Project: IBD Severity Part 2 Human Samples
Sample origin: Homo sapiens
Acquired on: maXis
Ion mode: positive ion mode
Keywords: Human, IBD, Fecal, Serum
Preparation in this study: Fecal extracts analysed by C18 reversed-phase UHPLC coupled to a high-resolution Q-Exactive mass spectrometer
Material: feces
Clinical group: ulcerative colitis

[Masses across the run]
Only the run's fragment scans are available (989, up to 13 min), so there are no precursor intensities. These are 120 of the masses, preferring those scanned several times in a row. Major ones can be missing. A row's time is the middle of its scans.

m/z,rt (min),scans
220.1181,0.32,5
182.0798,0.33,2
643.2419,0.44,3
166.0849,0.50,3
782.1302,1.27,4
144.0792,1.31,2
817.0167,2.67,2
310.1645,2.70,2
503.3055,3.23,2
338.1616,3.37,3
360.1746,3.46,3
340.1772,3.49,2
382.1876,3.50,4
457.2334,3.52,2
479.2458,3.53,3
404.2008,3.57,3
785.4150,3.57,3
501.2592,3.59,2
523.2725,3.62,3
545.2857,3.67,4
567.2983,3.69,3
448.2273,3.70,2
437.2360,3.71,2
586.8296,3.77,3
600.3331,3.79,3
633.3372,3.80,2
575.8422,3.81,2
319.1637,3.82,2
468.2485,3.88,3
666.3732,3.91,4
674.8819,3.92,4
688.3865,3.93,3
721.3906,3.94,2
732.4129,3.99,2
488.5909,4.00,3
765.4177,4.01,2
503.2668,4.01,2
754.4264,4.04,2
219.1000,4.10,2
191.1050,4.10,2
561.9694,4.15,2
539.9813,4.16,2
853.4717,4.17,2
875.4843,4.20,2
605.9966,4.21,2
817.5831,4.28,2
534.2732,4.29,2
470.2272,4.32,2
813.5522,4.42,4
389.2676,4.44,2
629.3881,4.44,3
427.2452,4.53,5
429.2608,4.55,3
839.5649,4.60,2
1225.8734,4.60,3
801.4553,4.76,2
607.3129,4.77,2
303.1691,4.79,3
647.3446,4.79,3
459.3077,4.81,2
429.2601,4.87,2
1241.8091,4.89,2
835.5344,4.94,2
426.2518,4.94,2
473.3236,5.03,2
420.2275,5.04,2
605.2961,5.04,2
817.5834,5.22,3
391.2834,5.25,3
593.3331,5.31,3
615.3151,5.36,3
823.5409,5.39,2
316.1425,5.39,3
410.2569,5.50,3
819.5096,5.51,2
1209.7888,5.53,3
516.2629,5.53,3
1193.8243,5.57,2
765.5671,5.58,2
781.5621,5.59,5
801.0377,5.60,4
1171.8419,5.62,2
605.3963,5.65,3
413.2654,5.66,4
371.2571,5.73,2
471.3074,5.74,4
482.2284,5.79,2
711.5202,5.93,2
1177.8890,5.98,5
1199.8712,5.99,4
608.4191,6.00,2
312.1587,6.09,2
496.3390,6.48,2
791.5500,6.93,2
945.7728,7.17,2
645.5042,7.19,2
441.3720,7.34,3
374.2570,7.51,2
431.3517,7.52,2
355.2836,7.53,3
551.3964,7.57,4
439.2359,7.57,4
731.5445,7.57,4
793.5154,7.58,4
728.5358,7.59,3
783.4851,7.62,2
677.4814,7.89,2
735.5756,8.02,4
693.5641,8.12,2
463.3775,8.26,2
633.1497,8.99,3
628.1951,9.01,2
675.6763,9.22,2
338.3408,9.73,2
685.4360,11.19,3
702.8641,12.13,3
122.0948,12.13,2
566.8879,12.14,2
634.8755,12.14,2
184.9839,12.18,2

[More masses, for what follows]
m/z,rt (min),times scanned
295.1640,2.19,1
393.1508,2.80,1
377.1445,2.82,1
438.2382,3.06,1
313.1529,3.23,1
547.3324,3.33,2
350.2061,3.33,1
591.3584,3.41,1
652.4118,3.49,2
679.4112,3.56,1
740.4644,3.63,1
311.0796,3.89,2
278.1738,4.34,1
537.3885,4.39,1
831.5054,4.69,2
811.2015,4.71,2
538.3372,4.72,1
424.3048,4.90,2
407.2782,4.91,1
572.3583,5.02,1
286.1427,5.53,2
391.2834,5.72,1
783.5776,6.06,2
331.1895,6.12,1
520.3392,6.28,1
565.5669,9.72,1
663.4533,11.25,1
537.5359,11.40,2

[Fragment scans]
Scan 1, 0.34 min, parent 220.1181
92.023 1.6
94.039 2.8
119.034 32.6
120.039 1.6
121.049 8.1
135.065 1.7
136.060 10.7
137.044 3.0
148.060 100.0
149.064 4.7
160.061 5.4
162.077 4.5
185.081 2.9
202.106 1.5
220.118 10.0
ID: [M+H]+ of C10H13N5O; best candidate, uncertain: Zeatin, CC(=CCNc1nc[nH]c2ncnc1-2)CO. Confidence 0.58. Class: Imidazopyrimidines.
Annotated peaks:
  119.034 = C5H3N4+
  121.049 = C5H5N4+ loss of C5H9NO
  136.060 = C5H6N5+ loss of C5H8O
  148.060 = C6H6N5+ loss of C4H8O
  160.061 = C7H6N5+ loss of C3H8O
  162.077 = C7H8N5+ loss of C3H6O
  220.118 = C10H14N5O+ (precursor)
Candidates for C10H13N5O [M+H]+, with the chance of each:
  58% Zeatin, CC(=CCNc1nc[nH]c2ncnc1-2)CO
  9% 3-ethyl-1-(7H-purin-6-yl)azetidin-3-ol, CCC1(O)CN(c2ncnc3nc[nH]c23)C1
  33% none of these

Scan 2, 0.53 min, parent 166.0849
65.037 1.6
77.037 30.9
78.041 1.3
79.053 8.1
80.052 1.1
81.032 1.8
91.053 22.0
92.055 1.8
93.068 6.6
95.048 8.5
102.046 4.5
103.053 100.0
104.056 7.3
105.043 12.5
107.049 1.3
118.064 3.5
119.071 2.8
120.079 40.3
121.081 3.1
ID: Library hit: Phenylalanine; C9H11NO2; [M+H]+; NC(Cc1ccccc1)C(=O)O. Class: Organic acids and derivatives / Carboxylic acids and derivatives.
Annotated peaks:
  77.037 = C6H5+ phenyl
  79.053 = C6H7+ from *c1ccccc1
  91.053 = C7H7+ benzyl/tropylium
  93.068 = C7H9+ from *Cc1ccccc1
  103.053 = C8H7+ loss of CH5NO2
  118.064 = C8H8N+ loss of CH4O2
  120.079 = C8H10N+ phenylalanine immonium

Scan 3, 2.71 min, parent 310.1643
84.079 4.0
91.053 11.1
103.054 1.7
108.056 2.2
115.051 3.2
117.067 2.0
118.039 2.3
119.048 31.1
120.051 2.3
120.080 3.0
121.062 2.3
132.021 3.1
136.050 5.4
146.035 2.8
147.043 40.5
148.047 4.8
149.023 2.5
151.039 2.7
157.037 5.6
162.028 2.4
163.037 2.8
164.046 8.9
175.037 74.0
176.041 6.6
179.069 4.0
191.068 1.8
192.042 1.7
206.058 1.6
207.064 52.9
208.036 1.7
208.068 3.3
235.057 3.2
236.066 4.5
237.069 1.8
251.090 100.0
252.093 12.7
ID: C16H24NO5, seen as [M]+. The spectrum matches Sinapine, COc1cc(C=CC(=O)OCC[N+](C)(C)C)cc(OC)c1O (MSI level 2). Class: Phenylpropanoids and polyketides > Cinnamic acids and derivatives.
Annotated peaks:
  119.048 = C8H7O+
  147.043 = C9H7O2+ coumaroyl acylium
  149.023 = C8H5O3+
  151.039 = C8H7O3+
  163.037 = C9H7O3+ caffeoyl acylium
  179.069 = C10H11O3+ from *C=Cc1cc(OC)c(O)c(OC)c1
  207.064 = C11H11O4+ from *C(=O)C=Cc1cc(OC)c(O)c(OC)c1
  251.090 = C13H15O5+ from *CCOC(=O)C=Cc1cc(OC)c(O)c(OC)c1

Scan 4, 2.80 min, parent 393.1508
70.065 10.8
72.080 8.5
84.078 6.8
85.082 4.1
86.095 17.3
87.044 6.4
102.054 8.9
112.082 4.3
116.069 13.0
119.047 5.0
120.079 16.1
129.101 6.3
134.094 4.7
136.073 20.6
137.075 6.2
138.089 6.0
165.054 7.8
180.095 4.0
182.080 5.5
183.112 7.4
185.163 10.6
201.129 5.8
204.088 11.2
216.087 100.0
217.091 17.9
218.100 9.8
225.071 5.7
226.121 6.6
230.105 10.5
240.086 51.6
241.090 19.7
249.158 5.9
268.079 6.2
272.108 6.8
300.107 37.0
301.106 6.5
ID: [M+H]+ of C16H20N6O6; best candidate, uncertain: COC(=O)NC(C(=O)OC)C(O)Cc1c(C)nc2n(C)c3nc[nH]c3c(=O)n12. Confidence 0.52.
Annotated peaks:
  70.065 = C4H8N+
  72.080 = C4H10N+
  86.095 = C5H12N+
  87.044 = C4H7O2+
  102.054 = C4H8NO2+
  116.069 = C5H10NO2+
  120.079 = C8H10N+
  129.101 = C6H13N2O+
  165.054 = C9H9O3+
  180.095 = C5H14N3O4+
  182.080 = C9H12NO3+
  183.112 = C9H15N2O2+
  216.087 = C10H10N5O+
  225.071 = C7H9N6O3+
  249.158 = C14H21N2O2+
  300.107 = C14H14N5O3+ loss of C2H7NO3
Candidates for C16H20N6O6 [M+H]+, with the chance of each:
  52% COC(=O)NC(C(=O)OC)C(O)Cc1c(C)nc2n(C)c3nc[nH]c3c(=O)n12
  48% none of these

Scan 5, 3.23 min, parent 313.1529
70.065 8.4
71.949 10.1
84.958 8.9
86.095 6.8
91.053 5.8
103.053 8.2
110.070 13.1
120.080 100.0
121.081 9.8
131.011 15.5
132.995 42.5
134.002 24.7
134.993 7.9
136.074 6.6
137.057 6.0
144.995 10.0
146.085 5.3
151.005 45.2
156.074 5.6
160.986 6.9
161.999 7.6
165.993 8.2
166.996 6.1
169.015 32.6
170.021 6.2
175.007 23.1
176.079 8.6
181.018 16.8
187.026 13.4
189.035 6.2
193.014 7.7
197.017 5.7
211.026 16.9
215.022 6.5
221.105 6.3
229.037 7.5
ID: [M+H]+ of C18H20N2O3; probably Phe-Phe, NC(Cc1ccccc1)C(=O)NC(Cc1ccccc1)C(=O)O or a near isomer. Confidence 0.83. Class: Carboxylic acids and derivatives. This scan alone may not settle the call.
Annotated peaks:
  70.065 = C4H8N+
  86.095 = C5H12N+
  91.053 = C7H7+
  103.053 = C8H7+
  120.080 = C8H10N+
  136.074 = C8H10NO+
  221.105 = C15H13N2+ loss of C3H8O3

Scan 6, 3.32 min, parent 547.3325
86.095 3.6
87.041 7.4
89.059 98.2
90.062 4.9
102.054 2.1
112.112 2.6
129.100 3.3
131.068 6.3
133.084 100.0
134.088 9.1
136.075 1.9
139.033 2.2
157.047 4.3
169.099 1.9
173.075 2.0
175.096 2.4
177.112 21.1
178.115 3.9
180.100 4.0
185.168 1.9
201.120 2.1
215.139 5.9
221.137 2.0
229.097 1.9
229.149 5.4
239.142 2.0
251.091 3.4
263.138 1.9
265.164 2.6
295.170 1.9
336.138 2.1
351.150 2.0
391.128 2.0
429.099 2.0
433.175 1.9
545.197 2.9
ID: Likely dodecaethylene glycol, OCCOCCOCCOCCOCCOCCOCCOCCOCCOCCOCCOCCO (C24H50O13, [M+H]+). Confidence 0.80. Class: Organooxygen compounds.
Annotated peaks:
  89.059 = C4H9O2+ from *CCOCCO
  133.084 = C6H13O3+ from *CCOCCOCCO
  157.047 = C7H9O4+
  177.112 = C8H17O4+ from *CCOCCOCCOCCO
  215.139 = C15H19O+
Candidates for C24H50O13 [M+H]+, with the chance of each:
  80% dodecaethylene glycol, OCCOCCOCCOCCOCCOCCOCCOCCOCCOCCOCCOCCO
  20% none of these

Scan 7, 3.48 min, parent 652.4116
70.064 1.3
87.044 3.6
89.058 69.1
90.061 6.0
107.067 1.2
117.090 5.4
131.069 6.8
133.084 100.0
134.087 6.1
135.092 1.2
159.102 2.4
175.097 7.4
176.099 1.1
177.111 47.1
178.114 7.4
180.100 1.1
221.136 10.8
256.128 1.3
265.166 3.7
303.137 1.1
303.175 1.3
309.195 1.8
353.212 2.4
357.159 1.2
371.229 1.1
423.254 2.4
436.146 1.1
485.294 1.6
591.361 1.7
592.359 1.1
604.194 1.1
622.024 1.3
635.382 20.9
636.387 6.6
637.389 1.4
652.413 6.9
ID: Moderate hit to HO-PEG14-OH, C(COCCOCCOCCOCCOCCOCCOCCOCCOCCOCCOCCO)OCCOCCO; C28H58O15 as [M+NH4]+. The formula is firmer than the structure.
Annotated peaks:
  87.044 = C4H7O2+
  89.058 = C4H9O2+
  117.090 = C6H13O2+
  131.069 = C6H11O3+
  133.084 = C6H13O3+
  177.111 = C8H17O4+
  221.136 = C10H21O5+
  353.212 = C16H33O8+
  652.413 = C28H62NO15+ (precursor)

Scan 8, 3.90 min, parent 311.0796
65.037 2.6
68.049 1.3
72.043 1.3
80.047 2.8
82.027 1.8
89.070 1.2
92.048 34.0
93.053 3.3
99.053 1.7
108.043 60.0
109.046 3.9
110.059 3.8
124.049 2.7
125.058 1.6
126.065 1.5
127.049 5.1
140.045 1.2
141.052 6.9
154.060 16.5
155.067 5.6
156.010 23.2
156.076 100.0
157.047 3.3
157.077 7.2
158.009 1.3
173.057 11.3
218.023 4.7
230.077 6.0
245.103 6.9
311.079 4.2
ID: Putatively Sulfadimethoxine (C12H14N4O4S, [M+H]+): COc1cc(NS(=O)(=O)c2ccc(N)cc2)nc(OC)n1. (Benzenoids > Benzene and substituted derivatives).
Annotated peaks:
  65.037 = C5H5+
  68.049 = C4H6N+
  72.043 = C3H6NO+
  92.048 = C6H6N+ from *c1ccc(N)cc1
  108.043 = C6H6NO+
  110.059 = C6H8NO+
  124.049 = C5H6N3O+
  125.058 = C7H9O2+
  126.065 = C5H8N3O+
  127.049 = C5H7N2O2+
  154.060 = C6H8N3O2+ from *Nc1cc(OC)nc(OC)n1
  156.010 = C6H6NO2S+ from *S(=O)(=O)c1ccc(N)cc1
  156.076 = C6H10N3O2+ from *Nc1cc(OC)nc(OC)n1
  157.047 = C7H9O4+
  218.023 = C6H8N3O4S+ from *S(=O)(=O)Nc1cc(OC)nc(OC)n1
  245.103 = C12H13N4O2+ loss of H2O2S
  311.079 = C12H15N4O4S+ (precursor)

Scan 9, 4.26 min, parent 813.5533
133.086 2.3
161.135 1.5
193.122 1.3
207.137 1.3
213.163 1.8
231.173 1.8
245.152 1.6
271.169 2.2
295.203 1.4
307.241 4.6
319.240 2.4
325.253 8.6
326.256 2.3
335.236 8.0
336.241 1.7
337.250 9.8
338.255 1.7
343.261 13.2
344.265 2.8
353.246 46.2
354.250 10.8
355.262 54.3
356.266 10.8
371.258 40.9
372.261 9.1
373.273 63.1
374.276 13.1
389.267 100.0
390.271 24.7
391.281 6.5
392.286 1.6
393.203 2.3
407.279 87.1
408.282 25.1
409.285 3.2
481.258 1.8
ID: Tentative: 3-alpha-7-beta-12-keto (C24H38O5, [2M+H]+), CC(CCC(=O)O)C1CCC2C3C(O)CC4CC(O)CCC4(C)C3CC(=O)C12C, or a close isomer. (Steroids and steroid derivatives).
Annotated peaks:
  193.122 = C12H17O2+
  213.163 = C16H21+
  231.173 = C16H23O+
  245.152 = C16H21O2+
  271.169 = C18H23O2+
  295.203 = C21H27O+
  307.241 = C23H31+
  335.236 = C24H31O+
  343.261 = C23H35O2+
  353.246 = C24H33O2+
  371.258 = C24H35O3+
  389.267 = C24H37O4+
  407.279 = C24H39O5+

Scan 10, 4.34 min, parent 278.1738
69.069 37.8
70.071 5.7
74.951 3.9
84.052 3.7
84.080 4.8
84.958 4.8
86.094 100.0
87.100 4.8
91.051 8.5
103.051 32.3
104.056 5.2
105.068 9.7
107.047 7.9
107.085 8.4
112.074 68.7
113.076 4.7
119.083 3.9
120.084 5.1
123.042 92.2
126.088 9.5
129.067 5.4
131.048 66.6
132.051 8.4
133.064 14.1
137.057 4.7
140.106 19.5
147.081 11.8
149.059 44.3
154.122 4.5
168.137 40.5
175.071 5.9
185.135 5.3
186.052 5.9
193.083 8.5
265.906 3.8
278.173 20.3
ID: Likely O=C(CCCCc1ccc(O)c(O)c1)N1CCCCC1 (C16H23NO3, [M+H]+). Confidence 0.73. Class: Piperidines.
Annotated peaks:
  69.069 = C5H9+
  84.080 = C5H10N+ tetrahydropyridinium (piperidine type)
  86.094 = C5H12N+ from *N1CCCCC1
  105.068 = C8H9+
  107.047 = C7H7O+ hydroxybenzyl
  107.085 = C8H11+
  112.074 = C6H10NO+ from *C(=O)N1CCCCC1
  123.042 = C7H7O2+ from *Cc1ccc(O)c(O)c1
  131.048 = C9H7O+
  133.064 = C9H9O+
  137.057 = C8H9O2+ from *CCc1ccc(O)c(O)c1
  140.106 = C8H14NO+ from *CCC(=O)N1CCCCC1
  149.059 = C9H9O2+
  154.122 = C9H16NO+ from *CCCC(=O)N1CCCCC1
  168.137 = C10H18NO+ from *CCCCC(=O)N1CCCCC1
  193.083 = C11H13O3+ from *C(=O)CCCCc1ccc(O)c(O)c1
  278.173 = C16H24NO3+ (precursor)
Candidates for C16H23NO3 [M+H]+, with the chance of each:
  73% O=C(CCCCc1ccc(O)c(O)c1)N1CCCCC1
  27% none of these

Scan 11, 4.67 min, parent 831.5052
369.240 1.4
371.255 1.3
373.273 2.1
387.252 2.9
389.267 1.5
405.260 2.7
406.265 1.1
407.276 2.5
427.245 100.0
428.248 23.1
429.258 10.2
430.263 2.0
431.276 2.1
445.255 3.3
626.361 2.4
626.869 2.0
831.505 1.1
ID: C24H36O5, seen as [2M+Na]+. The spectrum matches 3a-7,12-diketo-cholanic-acid, CC(CCC(=O)O)C1CCC2C3C(=O)CC4CC(O)CCC4(C)C3CC(=O)C12C (MSI level 2). Belongs to Steroids and steroid derivatives.
Annotated peaks:
  387.252 = C24H35O4+

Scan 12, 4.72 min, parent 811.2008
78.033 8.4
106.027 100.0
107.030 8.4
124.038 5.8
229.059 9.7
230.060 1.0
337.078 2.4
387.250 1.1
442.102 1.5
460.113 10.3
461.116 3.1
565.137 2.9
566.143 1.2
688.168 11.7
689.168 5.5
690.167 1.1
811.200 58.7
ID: Likely inositol hexanicotinate, O=C(OC1C(OC(=O)c2cccnc2)C(OC(=O)c2cccnc2)C(OC(=O)c2cccnc2)C(OC(=O)c2cccnc2)C1OC(=O)c1cccnc1)c1cccnc1 (C42H30N6O12, [M+H]+). Confidence 0.81. Class: Carboxylic acids and derivatives.
Annotated peaks:
  78.033 = C5H4N+ from *c1cccnc1
  106.027 = C6H4NO+ from *C(=O)c1cccnc1
  124.038 = C6H6NO2+ from *OC(=O)c1cccnc1
  229.059 = C12H9N2O3+
  688.168 = C41H26N3O8+
  811.200 = C42H31N6O12+ (precursor)
Candidates for C42H30N6O12 [M+H]+, with the chance of each:
  81% inositol hexanicotinate, O=C(OC1C(OC(=O)c2cccnc2)C(OC(=O)c2cccnc2)C(OC(=O)c2cccnc2)C(OC(=O)c2cccnc2)C1OC(=O)c1cccnc1)c1cccnc1
  19% none of these

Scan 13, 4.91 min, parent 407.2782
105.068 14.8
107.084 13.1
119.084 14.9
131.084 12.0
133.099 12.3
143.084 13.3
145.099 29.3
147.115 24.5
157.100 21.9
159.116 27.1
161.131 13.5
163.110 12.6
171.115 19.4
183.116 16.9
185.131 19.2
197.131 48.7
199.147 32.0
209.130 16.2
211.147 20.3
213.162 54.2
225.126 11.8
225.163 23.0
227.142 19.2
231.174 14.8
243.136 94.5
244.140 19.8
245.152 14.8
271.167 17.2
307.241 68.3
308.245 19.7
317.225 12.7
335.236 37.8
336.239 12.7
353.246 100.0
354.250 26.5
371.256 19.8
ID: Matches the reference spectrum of 3-alpha-7-beta-12-keto. Formula C24H38O5, ion [M+H]+, structure CC(CCC(=O)O)C1CCC2C3C(O)CC4CC(O)CCC4(C)C3CC(=O)C12C. Belongs to Steroids and steroid derivatives.
Annotated peaks:
  105.068 = C8H9+
  107.084 = C8H11+
  119.084 = C9H11+
  131.084 = C10H11+
  133.099 = C10H13+
  143.084 = C11H11+
  145.099 = C11H13+
  147.115 = C11H15+
  157.100 = C12H13+
  159.116 = C12H15+
  161.131 = C12H17+
  163.110 = C11H15O+
  171.115 = C13H15+
  183.116 = C14H15+
  185.131 = C14H17+
  197.131 = C15H17+
  199.147 = C15H19+
  209.130 = C16H17+
  211.147 = C16H19+
  213.162 = C16H21+
  231.174 = C16H23O+
  245.152 = C16H21O2+
  307.241 = C23H31+
  317.225 = C24H29+
  335.236 = C24H31O+
  353.246 = C24H33O2+ loss of 3 H2O
  371.256 = C24H35O3+ loss of 2 H2O

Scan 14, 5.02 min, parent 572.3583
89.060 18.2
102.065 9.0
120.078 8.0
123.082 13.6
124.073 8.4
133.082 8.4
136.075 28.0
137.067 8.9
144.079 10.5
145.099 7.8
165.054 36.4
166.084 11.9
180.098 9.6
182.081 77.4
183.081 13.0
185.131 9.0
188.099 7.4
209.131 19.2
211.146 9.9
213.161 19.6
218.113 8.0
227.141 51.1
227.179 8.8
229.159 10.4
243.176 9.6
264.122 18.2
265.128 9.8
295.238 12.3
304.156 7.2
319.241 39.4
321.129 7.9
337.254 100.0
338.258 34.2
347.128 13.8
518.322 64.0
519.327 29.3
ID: [M+H]+ of C33H49NO7: Tyr-CA, CC(CCC(=O)NC(Cc1ccc(O)cc1)C(=O)O)C1CCC2C3C(O)CC4CC(O)CCC4(C)C3CC(O)C12C, or an isomer much like it. Confidence 0.93. Class: Steroids and steroid derivatives.
Annotated peaks:
  124.073 = C7H10NO+
  136.075 = C8H10NO+
  144.079 = C10H10N+
  145.099 = C11H13+
  165.054 = C9H9O3+
  166.084 = C9H12NO2+
  185.131 = C14H17+
  209.131 = C16H17+
  211.146 = C16H19+
  213.161 = C16H21+
  227.141 = C16H19O+
  227.179 = C17H23+
  264.122 = C14H18NO4+
  265.128 = C11H21O7+
  295.238 = C22H31+
  319.241 = C24H31+
  321.129 = C17H21O6+
  337.254 = C17H37O6+
  518.322 = C33H44NO4+ loss of 3 H2O
Candidates for C33H49NO7 [M+H]+, with the chance of each:
  40% Tyr-CA, CC(CCC(=O)NC(Cc1ccc(O)cc1)C(=O)O)C1CCC2C3C(O)CC4CC(O)CCC4(C)C3CC(O)C12C
  3% CC(CCC(=O)NC(Cc1ccc(O)cc1)C(=O)O)C1C(O)CC2C3C(O)CC4CC(O)CCC4(C)C3CCC21C (in silico)
  57% none of these

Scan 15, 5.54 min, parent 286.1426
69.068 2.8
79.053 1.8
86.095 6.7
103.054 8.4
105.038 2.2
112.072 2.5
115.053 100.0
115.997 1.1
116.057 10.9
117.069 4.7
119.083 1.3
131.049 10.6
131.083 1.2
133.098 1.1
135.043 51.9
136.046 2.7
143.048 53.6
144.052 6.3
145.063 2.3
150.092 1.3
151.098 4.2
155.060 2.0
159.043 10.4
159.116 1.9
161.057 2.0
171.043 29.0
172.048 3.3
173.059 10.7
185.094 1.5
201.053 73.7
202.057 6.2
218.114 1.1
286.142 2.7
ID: Piperine, C17H19NO3, [M+H]+, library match (level 2). SMILES O=C(C=CC=Cc1ccc2c(c1)OCO2)N1CCCCC1. (Alkaloids and derivatives).
Annotated peaks:
  69.068 = C5H9+
  79.053 = C6H7+
  86.095 = C5H12N+ from *N1CCCCC1
  103.054 = C8H7+
  115.053 = C9H7+
  117.069 = C9H9+
  131.049 = C9H7O+
  135.043 = C8H7O2+
  143.048 = C10H7O+
  145.063 = C10H9O+
  159.043 = C10H7O2+
  171.043 = C11H7O2+
  173.059 = C11H9O2+ from *C=CC=Cc1ccc2c(c1)OCO2
  185.094 = C13H13O+
  201.053 = C12H9O3+ from *C(=O)C=CC=Cc1ccc2c(c1)OCO2
  286.142 = C17H20NO3+ (precursor)

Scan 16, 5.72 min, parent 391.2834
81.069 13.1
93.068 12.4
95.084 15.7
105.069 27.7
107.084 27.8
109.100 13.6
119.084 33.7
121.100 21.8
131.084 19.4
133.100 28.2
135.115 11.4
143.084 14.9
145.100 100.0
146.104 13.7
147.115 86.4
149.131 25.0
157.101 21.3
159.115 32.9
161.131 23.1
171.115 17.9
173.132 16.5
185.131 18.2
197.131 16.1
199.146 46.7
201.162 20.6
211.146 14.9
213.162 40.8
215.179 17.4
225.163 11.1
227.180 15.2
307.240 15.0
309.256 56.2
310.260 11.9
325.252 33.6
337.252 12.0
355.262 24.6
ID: Formula C24H38O4, ion [M+H]+. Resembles 12-Ketolithocholic acid (CC(CCC(=O)O)C1CCC2C3CCC4CC(O)CCC4(C)C3CC(=O)C12C) but not peak for peak; possibly an isomer. (Lipids and lipid-like molecules > Steroids and steroid derivatives).
Annotated peaks:
  81.069 = C6H9+
  93.068 = C7H9+
  95.084 = C7H11+
  105.069 = C8H9+
  107.084 = C8H11+
  109.100 = C8H13+
  119.084 = C9H11+
  121.100 = C9H13+
  131.084 = C10H11+
  133.100 = C10H13+
  135.115 = C10H15+
  143.084 = C11H11+
  145.100 = C11H13+
  147.115 = C11H15+
  149.131 = C11H17+
  157.101 = C12H13+
  159.115 = C12H15+
  161.131 = C12H17+
  171.115 = C13H15+
  173.132 = C13H17+
  185.131 = C14H17+
  199.146 = C15H19+
  201.162 = C15H21+
  213.162 = C16H21+
  215.179 = C16H23+
  309.256 = C23H33+
  337.252 = C24H33O+ loss of 3 H2O
  355.262 = C24H35O2+ loss of 2 H2O

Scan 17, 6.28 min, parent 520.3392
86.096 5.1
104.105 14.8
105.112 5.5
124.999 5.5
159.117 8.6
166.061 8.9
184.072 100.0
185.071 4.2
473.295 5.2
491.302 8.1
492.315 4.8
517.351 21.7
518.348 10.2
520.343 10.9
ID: LPC 18:2, C26H50NO7P, [M+H]+; lysophosphatidylcholine by its class-specific fragments.
Annotated peaks:
  86.096 = C5H12N+
  104.105 = C5H14NO+
  124.999 = C2H6O4P+
  159.117 = C12H15+
  166.061 = C5H13NO3P+
  473.295 = C25H46O6P+ loss of CH5NO

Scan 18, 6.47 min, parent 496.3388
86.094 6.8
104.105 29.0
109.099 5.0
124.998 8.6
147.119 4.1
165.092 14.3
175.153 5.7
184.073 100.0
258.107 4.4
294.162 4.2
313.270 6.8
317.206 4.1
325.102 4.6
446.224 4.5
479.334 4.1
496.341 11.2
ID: lysophosphatidylcholine; LPC 16:0; C24H50NO7P; [M+H]+.
Annotated peaks:
  86.094 = C5H12N+
  104.105 = C5H14NO+
  109.099 = C8H13+
  124.998 = C2H6O4P+
  258.107 = C8H21NO6P+
  313.270 = C19H37O3+
  496.341 = C24H51NO7P+ (precursor)

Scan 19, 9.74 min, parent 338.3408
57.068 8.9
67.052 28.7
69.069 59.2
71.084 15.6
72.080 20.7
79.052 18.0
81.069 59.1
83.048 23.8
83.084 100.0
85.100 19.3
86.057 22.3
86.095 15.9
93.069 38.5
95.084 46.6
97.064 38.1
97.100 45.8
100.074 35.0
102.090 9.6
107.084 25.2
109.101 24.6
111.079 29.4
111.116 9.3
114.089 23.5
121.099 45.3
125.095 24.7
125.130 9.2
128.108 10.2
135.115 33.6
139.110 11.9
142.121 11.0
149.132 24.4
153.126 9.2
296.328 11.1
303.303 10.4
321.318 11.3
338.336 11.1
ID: [M+H]+ of C22H43NO. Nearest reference: FA 22:1 amide; the fit is partial. Belongs to fatty acid amide.
Annotated peaks:
  57.068 = C4H9+
  67.052 = C5H7+
  69.069 = C5H9+
  71.084 = C5H11+
  81.069 = C6H9+
  83.084 = C6H11+
  85.100 = C6H13+
  93.069 = C7H9+
  95.084 = C7H11+
  97.064 = C6H9O+
  97.100 = C7H13+
  100.074 = C5H10NO+
  107.084 = C8H11+
  109.101 = C8H13+
  111.079 = C7H11O+
  111.116 = C8H15+
  114.089 = C6H12NO+
  121.099 = C9H13+
  125.095 = C8H13O+
  135.115 = C10H15+
  139.110 = C9H15O+
  142.121 = C8H16NO+
  149.132 = C11H17+
  153.126 = C10H17O+
  303.303 = C22H39+ loss of H2O + NH3
  338.336 = C22H44NO+ (precursor)

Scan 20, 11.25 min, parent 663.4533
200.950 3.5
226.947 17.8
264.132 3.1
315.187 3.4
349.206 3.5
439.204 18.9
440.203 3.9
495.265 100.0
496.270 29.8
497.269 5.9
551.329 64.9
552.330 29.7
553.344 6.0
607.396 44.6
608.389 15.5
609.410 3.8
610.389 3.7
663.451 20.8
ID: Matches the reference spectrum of Tris(2,4-di-tert-butylphenyl)phosphate. Formula C42H63O4P, ion [M+H]+, structure CC(C)(C)c1ccc(OP(=O)(Oc2ccc(C(C)(C)C)cc2C(C)(C)C)Oc2ccc(C(C)(C)C)cc2C(C)(C)C)c(C(C)(C)C)c1. Class: Organic phosphoric acids and derivatives.
Annotated peaks:
  495.265 = C30H40O4P+
  663.451 = C42H64O4P+ (precursor)

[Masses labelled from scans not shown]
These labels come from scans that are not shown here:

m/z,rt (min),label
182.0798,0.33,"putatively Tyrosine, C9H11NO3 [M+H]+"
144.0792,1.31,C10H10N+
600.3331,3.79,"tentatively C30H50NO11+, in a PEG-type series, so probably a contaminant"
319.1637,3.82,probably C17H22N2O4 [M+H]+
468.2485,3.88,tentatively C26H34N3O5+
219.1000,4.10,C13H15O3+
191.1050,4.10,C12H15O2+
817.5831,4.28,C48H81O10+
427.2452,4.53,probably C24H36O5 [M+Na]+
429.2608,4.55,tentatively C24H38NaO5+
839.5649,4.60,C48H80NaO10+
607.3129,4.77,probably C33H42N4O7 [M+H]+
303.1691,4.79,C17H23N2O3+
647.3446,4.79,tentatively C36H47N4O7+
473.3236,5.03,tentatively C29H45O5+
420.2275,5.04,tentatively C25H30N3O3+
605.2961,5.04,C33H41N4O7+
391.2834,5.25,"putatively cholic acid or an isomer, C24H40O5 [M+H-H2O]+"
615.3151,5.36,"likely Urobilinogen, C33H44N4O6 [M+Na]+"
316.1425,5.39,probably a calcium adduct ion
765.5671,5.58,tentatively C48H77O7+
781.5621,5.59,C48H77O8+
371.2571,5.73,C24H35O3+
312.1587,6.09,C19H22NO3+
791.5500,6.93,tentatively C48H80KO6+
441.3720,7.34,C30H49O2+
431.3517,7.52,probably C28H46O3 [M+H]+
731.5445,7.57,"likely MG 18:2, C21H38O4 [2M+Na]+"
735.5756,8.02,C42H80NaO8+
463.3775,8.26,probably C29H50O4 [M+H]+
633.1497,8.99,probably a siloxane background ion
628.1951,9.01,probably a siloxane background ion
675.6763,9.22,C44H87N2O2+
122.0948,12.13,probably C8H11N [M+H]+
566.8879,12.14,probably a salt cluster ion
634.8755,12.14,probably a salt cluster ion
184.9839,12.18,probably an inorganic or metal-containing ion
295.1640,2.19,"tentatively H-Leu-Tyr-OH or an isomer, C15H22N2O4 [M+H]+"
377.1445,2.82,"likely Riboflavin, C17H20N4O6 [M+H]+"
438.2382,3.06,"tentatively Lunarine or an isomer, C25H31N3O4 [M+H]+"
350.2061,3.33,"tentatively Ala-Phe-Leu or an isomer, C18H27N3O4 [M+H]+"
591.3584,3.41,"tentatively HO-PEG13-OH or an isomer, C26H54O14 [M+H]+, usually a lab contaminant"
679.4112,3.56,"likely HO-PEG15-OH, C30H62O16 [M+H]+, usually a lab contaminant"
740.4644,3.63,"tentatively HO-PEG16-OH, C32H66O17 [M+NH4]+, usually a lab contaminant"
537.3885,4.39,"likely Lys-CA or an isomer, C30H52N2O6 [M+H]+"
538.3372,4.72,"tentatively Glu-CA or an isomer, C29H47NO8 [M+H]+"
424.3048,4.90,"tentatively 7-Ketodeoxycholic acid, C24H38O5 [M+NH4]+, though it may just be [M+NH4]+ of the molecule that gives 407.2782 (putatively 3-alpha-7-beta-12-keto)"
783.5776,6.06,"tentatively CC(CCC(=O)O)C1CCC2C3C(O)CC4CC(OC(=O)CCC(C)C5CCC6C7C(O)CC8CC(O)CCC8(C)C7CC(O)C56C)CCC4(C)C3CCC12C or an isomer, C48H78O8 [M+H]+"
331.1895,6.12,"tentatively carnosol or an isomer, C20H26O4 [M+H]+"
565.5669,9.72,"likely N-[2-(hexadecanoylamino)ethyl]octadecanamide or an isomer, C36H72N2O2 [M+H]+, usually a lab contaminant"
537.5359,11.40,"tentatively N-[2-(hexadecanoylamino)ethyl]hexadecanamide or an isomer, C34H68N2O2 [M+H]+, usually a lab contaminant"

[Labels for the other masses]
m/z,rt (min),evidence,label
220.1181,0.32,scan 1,"tentatively Zeatin, C10H13N5O [M+H]+"
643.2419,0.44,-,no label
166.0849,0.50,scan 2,"putatively Phenylalanine, C9H11NO2 [M+H]+"
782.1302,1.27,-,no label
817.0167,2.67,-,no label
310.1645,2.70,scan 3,"putatively Sinapine, C16H24NO5 [M]+"
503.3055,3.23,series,"probably a PEG-type polymer or detergent, one of a series 44.026 Da apart in neutral mass"
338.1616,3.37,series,"probably a PEG-type polymer or detergent, one of a series 44.026 Da apart in neutral mass"
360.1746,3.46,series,"probably a PEG-type polymer or detergent, one of a series 44.026 Da apart in neutral mass"
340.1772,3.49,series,"probably a PEG-type polymer or detergent, one of a series 44.026 Da apart in neutral mass"
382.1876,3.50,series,"probably a PEG-type polymer or detergent, one of a series 44.026 Da apart in neutral mass"
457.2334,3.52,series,"probably a PEG-type polymer or detergent, one of a series 44.026 Da apart in neutral mass"
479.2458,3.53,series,"probably a PEG-type polymer or detergent, one of a series 44.026 Da apart in neutral mass"
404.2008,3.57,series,"probably a PEG-type polymer or detergent, one of a series 44.026 Da apart in neutral mass"
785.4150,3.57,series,"probably a PEG-type polymer or detergent, one of a series 44.026 Da apart in neutral mass"
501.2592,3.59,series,"probably a PEG-type polymer or detergent, one of a series 44.026 Da apart in neutral mass"
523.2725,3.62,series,"probably a PEG-type polymer or detergent, one of a series 44.026 Da apart in neutral mass"
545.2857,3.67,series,"probably a PEG-type polymer or detergent, one of a series 44.026 Da apart in neutral mass"
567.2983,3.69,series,"probably a PEG-type polymer or detergent, one of a series 44.026 Da apart in neutral mass"
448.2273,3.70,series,"probably a PEG-type polymer or detergent, one of a series 44.026 Da apart in neutral mass"
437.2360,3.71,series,"probably a PEG-type polymer or detergent, one of a series 44.026 Da apart in neutral mass"
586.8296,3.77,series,"probably a PEG-type polymer or detergent, one of a series 44.026 Da apart in neutral mass"
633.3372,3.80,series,"probably a PEG-type polymer or detergent, one of a series 44.026 Da apart in neutral mass"
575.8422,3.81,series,"probably a PEG-type polymer or detergent, one of a series 44.026 Da apart in neutral mass"
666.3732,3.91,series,"probably a PEG-type polymer or detergent, one of a series 44.026 Da apart in neutral mass"
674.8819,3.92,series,"probably a PEG-type polymer or detergent, one of a series 44.026 Da apart in neutral mass"
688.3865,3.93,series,"probably a PEG-type polymer or detergent, one of a series 44.026 Da apart in neutral mass"
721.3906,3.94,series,"probably a PEG-type polymer or detergent, one of a series 44.026 Da apart in neutral mass"
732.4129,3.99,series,"probably a PEG-type polymer or detergent, one of a series 44.026 Da apart in neutral mass"
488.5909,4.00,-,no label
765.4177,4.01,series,"probably a PEG-type polymer or detergent, one of a series 44.026 Da apart in neutral mass"
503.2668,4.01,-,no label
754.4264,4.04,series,"probably a PEG-type polymer or detergent, one of a series 44.026 Da apart in neutral mass"
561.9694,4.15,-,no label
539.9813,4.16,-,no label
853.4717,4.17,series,"probably a PEG-type polymer or detergent, one of a series 44.026 Da apart in neutral mass"
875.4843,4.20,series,"probably a PEG-type polymer or detergent, one of a series 44.026 Da apart in neutral mass"
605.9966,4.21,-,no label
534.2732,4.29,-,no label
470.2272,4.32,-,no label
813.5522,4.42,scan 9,"tentatively 3-alpha-7-beta-12-keto or an isomer, C24H38O5 [2M+H]+"
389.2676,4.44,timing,probably [M+H-H2O]+ of the molecule that gives 813.5522 (tentatively 3-alpha-7-beta-12-keto or an isomer)
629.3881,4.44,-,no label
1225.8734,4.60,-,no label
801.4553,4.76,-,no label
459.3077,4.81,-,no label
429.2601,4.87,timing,probably [M+Na]+ of the molecule that gives 407.2782 (putatively 3-alpha-7-beta-12-keto)
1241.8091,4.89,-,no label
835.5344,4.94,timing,probably [2M+Na]+ of the molecule that gives 407.2782 (putatively 3-alpha-7-beta-12-keto)
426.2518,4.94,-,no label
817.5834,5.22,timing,probably [2M+H]+ of the molecule that gives 391.2834 (putatively cholic acid or an isomer)
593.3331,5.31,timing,probably [M+H]+ of the molecule that gives 615.3151 (likely Urobilinogen)
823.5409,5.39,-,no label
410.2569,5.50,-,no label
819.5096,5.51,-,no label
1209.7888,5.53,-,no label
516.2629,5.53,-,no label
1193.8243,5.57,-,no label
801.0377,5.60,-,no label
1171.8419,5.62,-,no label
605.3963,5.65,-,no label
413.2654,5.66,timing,probably [M+Na]+ of the molecule that gives 391.2834 (tentatively 12-Ketolithocholic acid or an isomer)
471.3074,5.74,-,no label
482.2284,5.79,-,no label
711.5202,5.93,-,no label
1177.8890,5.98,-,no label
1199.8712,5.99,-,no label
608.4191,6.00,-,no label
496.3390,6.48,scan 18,"LPC 16:0, C24H50NO7P [M+H]+"
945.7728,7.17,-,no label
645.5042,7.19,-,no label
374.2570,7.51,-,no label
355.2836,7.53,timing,probably [M+H]+ of the molecule that gives 731.5445 (likely MG 18:2)
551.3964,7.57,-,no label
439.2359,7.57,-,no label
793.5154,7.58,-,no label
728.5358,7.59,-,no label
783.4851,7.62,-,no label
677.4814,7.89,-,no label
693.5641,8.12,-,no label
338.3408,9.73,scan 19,"tentatively FA 22:1 amide or an isomer, C22H43NO [M+H]+, usually a lab contaminant"
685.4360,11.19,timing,"probably [M+Na]+ of the molecule that gives 663.4533 (putatively Tris(2,4-di-tert-butylphenyl)phosphate), usually a lab contaminant"
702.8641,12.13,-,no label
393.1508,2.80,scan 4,"tentatively COC(=O)NC(C(=O)OC)C(O)Cc1c(C)nc2n(C)c3nc[nH]c3c(=O)n12, C16H20N6O6 [M+H]+"
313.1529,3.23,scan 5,"likely Phe-Phe or an isomer, C18H20N2O3 [M+H]+"
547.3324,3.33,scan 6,"likely dodecaethylene glycol, C24H50O13 [M+H]+, usually a lab contaminant"
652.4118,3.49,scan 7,"tentatively HO-PEG14-OH or an isomer, C28H58O15 [M+NH4]+, usually a lab contaminant"
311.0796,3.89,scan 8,"putatively Sulfadimethoxine, C12H14N4O4S [M+H]+, often an added standard"
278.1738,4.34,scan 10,"likely O=C(CCCCc1ccc(O)c(O)c1)N1CCCCC1, C16H23NO3 [M+H]+"
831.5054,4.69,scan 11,"putatively 3a-7,12-diketo-cholanic-acid, C24H36O5 [2M+Na]+"
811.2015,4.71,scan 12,"likely inositol hexanicotinate, C42H30N6O12 [M+H]+"
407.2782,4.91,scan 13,"putatively 3-alpha-7-beta-12-keto, C24H38O5 [M+H]+"
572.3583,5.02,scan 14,"Tyr-CA or an isomer, C33H49NO7 [M+H]+"
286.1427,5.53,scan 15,"putatively Piperine, C17H19NO3 [M+H]+"
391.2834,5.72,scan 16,"tentatively 12-Ketolithocholic acid or an isomer, C24H38O4 [M+H]+"
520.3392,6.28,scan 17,"LPC 18:2, C26H50NO7P [M+H]+"
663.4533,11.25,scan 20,"putatively Tris(2,4-di-tert-butylphenyl)phosphate, C42H63O4P [M+H]+, usually a lab contaminant"

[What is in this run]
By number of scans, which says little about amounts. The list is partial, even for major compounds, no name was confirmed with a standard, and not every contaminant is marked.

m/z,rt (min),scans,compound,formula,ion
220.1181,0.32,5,tentatively Zeatin,C10H13N5O,[M+H]+
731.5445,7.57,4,likely MG 18:2,C21H38O4,[2M+Na]+
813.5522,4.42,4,tentatively 3-alpha-7-beta-12-keto or an isomer,C24H38O5,[2M+H]+
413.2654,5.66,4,tentatively 12-Ketolithocholic acid or an isomer,C24H38O4,probably [M+Na]+
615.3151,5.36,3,likely Urobilinogen,C33H44N4O6,[M+Na]+
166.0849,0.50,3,putatively Phenylalanine,C9H11NO2,[M+H]+
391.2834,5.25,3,putatively cholic acid or an isomer,C24H40O5,[M+H-H2O]+
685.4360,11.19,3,"putatively Tris(2,4-di-tert-butylphenyl)phosphate, usually a lab contaminant",C42H63O4P,probably [M+Na]+
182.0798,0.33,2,putatively Tyrosine,C9H11NO3,[M+H]+
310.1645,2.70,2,putatively Sinapine,C16H24NO5,[M]+
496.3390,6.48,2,LPC 16:0,C24H50NO7P,[M+H]+
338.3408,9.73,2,"tentatively FA 22:1 amide or an isomer, usually a lab contaminant",C22H43NO,[M+H]+
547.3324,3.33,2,"likely dodecaethylene glycol, usually a lab contaminant",C24H50O13,[M+H]+
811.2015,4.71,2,likely inositol hexanicotinate,C42H30N6O12,[M+H]+
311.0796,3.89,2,"putatively Sulfadimethoxine, often an added standard",C12H14N4O4S,[M+H]+
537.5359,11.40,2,"tentatively N-[2-(hexadecanoylamino)ethyl]hexadecanamide or an isomer, usually a lab contaminant",C34H68N2O2,[M+H]+
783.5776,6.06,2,tentatively CC(CCC(=O)O)C1CCC2C3C(O)CC4CC(OC(=O)CCC(C)C5CCC6C7C(O)CC8CC(O)CCC8(C)C7CC(O)C56C)CCC4(C)C3CCC12C or an isomer,C48H78O8,[M+H]+
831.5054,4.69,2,"putatively 3a-7,12-diketo-cholanic-acid",C24H36O5,[2M+Na]+
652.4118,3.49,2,"tentatively HO-PEG14-OH or an isomer, usually a lab contaminant",C28H58O15,[M+NH4]+
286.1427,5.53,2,putatively Piperine,C17H19NO3,[M+H]+
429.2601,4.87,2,putatively 3-alpha-7-beta-12-keto,C24H38O5,probably [M+Na]+
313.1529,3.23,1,likely Phe-Phe or an isomer,C18H20N2O3,[M+H]+
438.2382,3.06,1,tentatively Lunarine or an isomer,C25H31N3O4,[M+H]+
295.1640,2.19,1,tentatively H-Leu-Tyr-OH or an isomer,C15H22N2O4,[M+H]+
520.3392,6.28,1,LPC 18:2,C26H50NO7P,[M+H]+
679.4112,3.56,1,"likely HO-PEG15-OH, usually a lab contaminant",C30H62O16,[M+H]+
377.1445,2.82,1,likely Riboflavin,C17H20N4O6,[M+H]+
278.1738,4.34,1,likely O=C(CCCCc1ccc(O)c(O)c1)N1CCCCC1,C16H23NO3,[M+H]+
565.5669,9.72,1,"likely N-[2-(hexadecanoylamino)ethyl]octadecanamide or an isomer, usually a lab contaminant",C36H72N2O2,[M+H]+
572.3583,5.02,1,Tyr-CA or an isomer,C33H49NO7,[M+H]+
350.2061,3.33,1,tentatively Ala-Phe-Leu or an isomer,C18H27N3O4,[M+H]+
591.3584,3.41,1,"tentatively HO-PEG13-OH or an isomer, usually a lab contaminant",C26H54O14,[M+H]+
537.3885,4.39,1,likely Lys-CA or an isomer,C30H52N2O6,[M+H]+
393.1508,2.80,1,tentatively COC(=O)NC(C(=O)OC)C(O)Cc1c(C)nc2n(C)c3nc[nH]c3c(=O)n12,C16H20N6O6,[M+H]+
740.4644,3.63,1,"tentatively HO-PEG16-OH, usually a lab contaminant",C32H66O17,[M+NH4]+
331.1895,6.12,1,tentatively carnosol or an isomer,C20H26O4,[M+H]+
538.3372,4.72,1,tentatively Glu-CA or an isomer,C29H47NO8,[M+H]+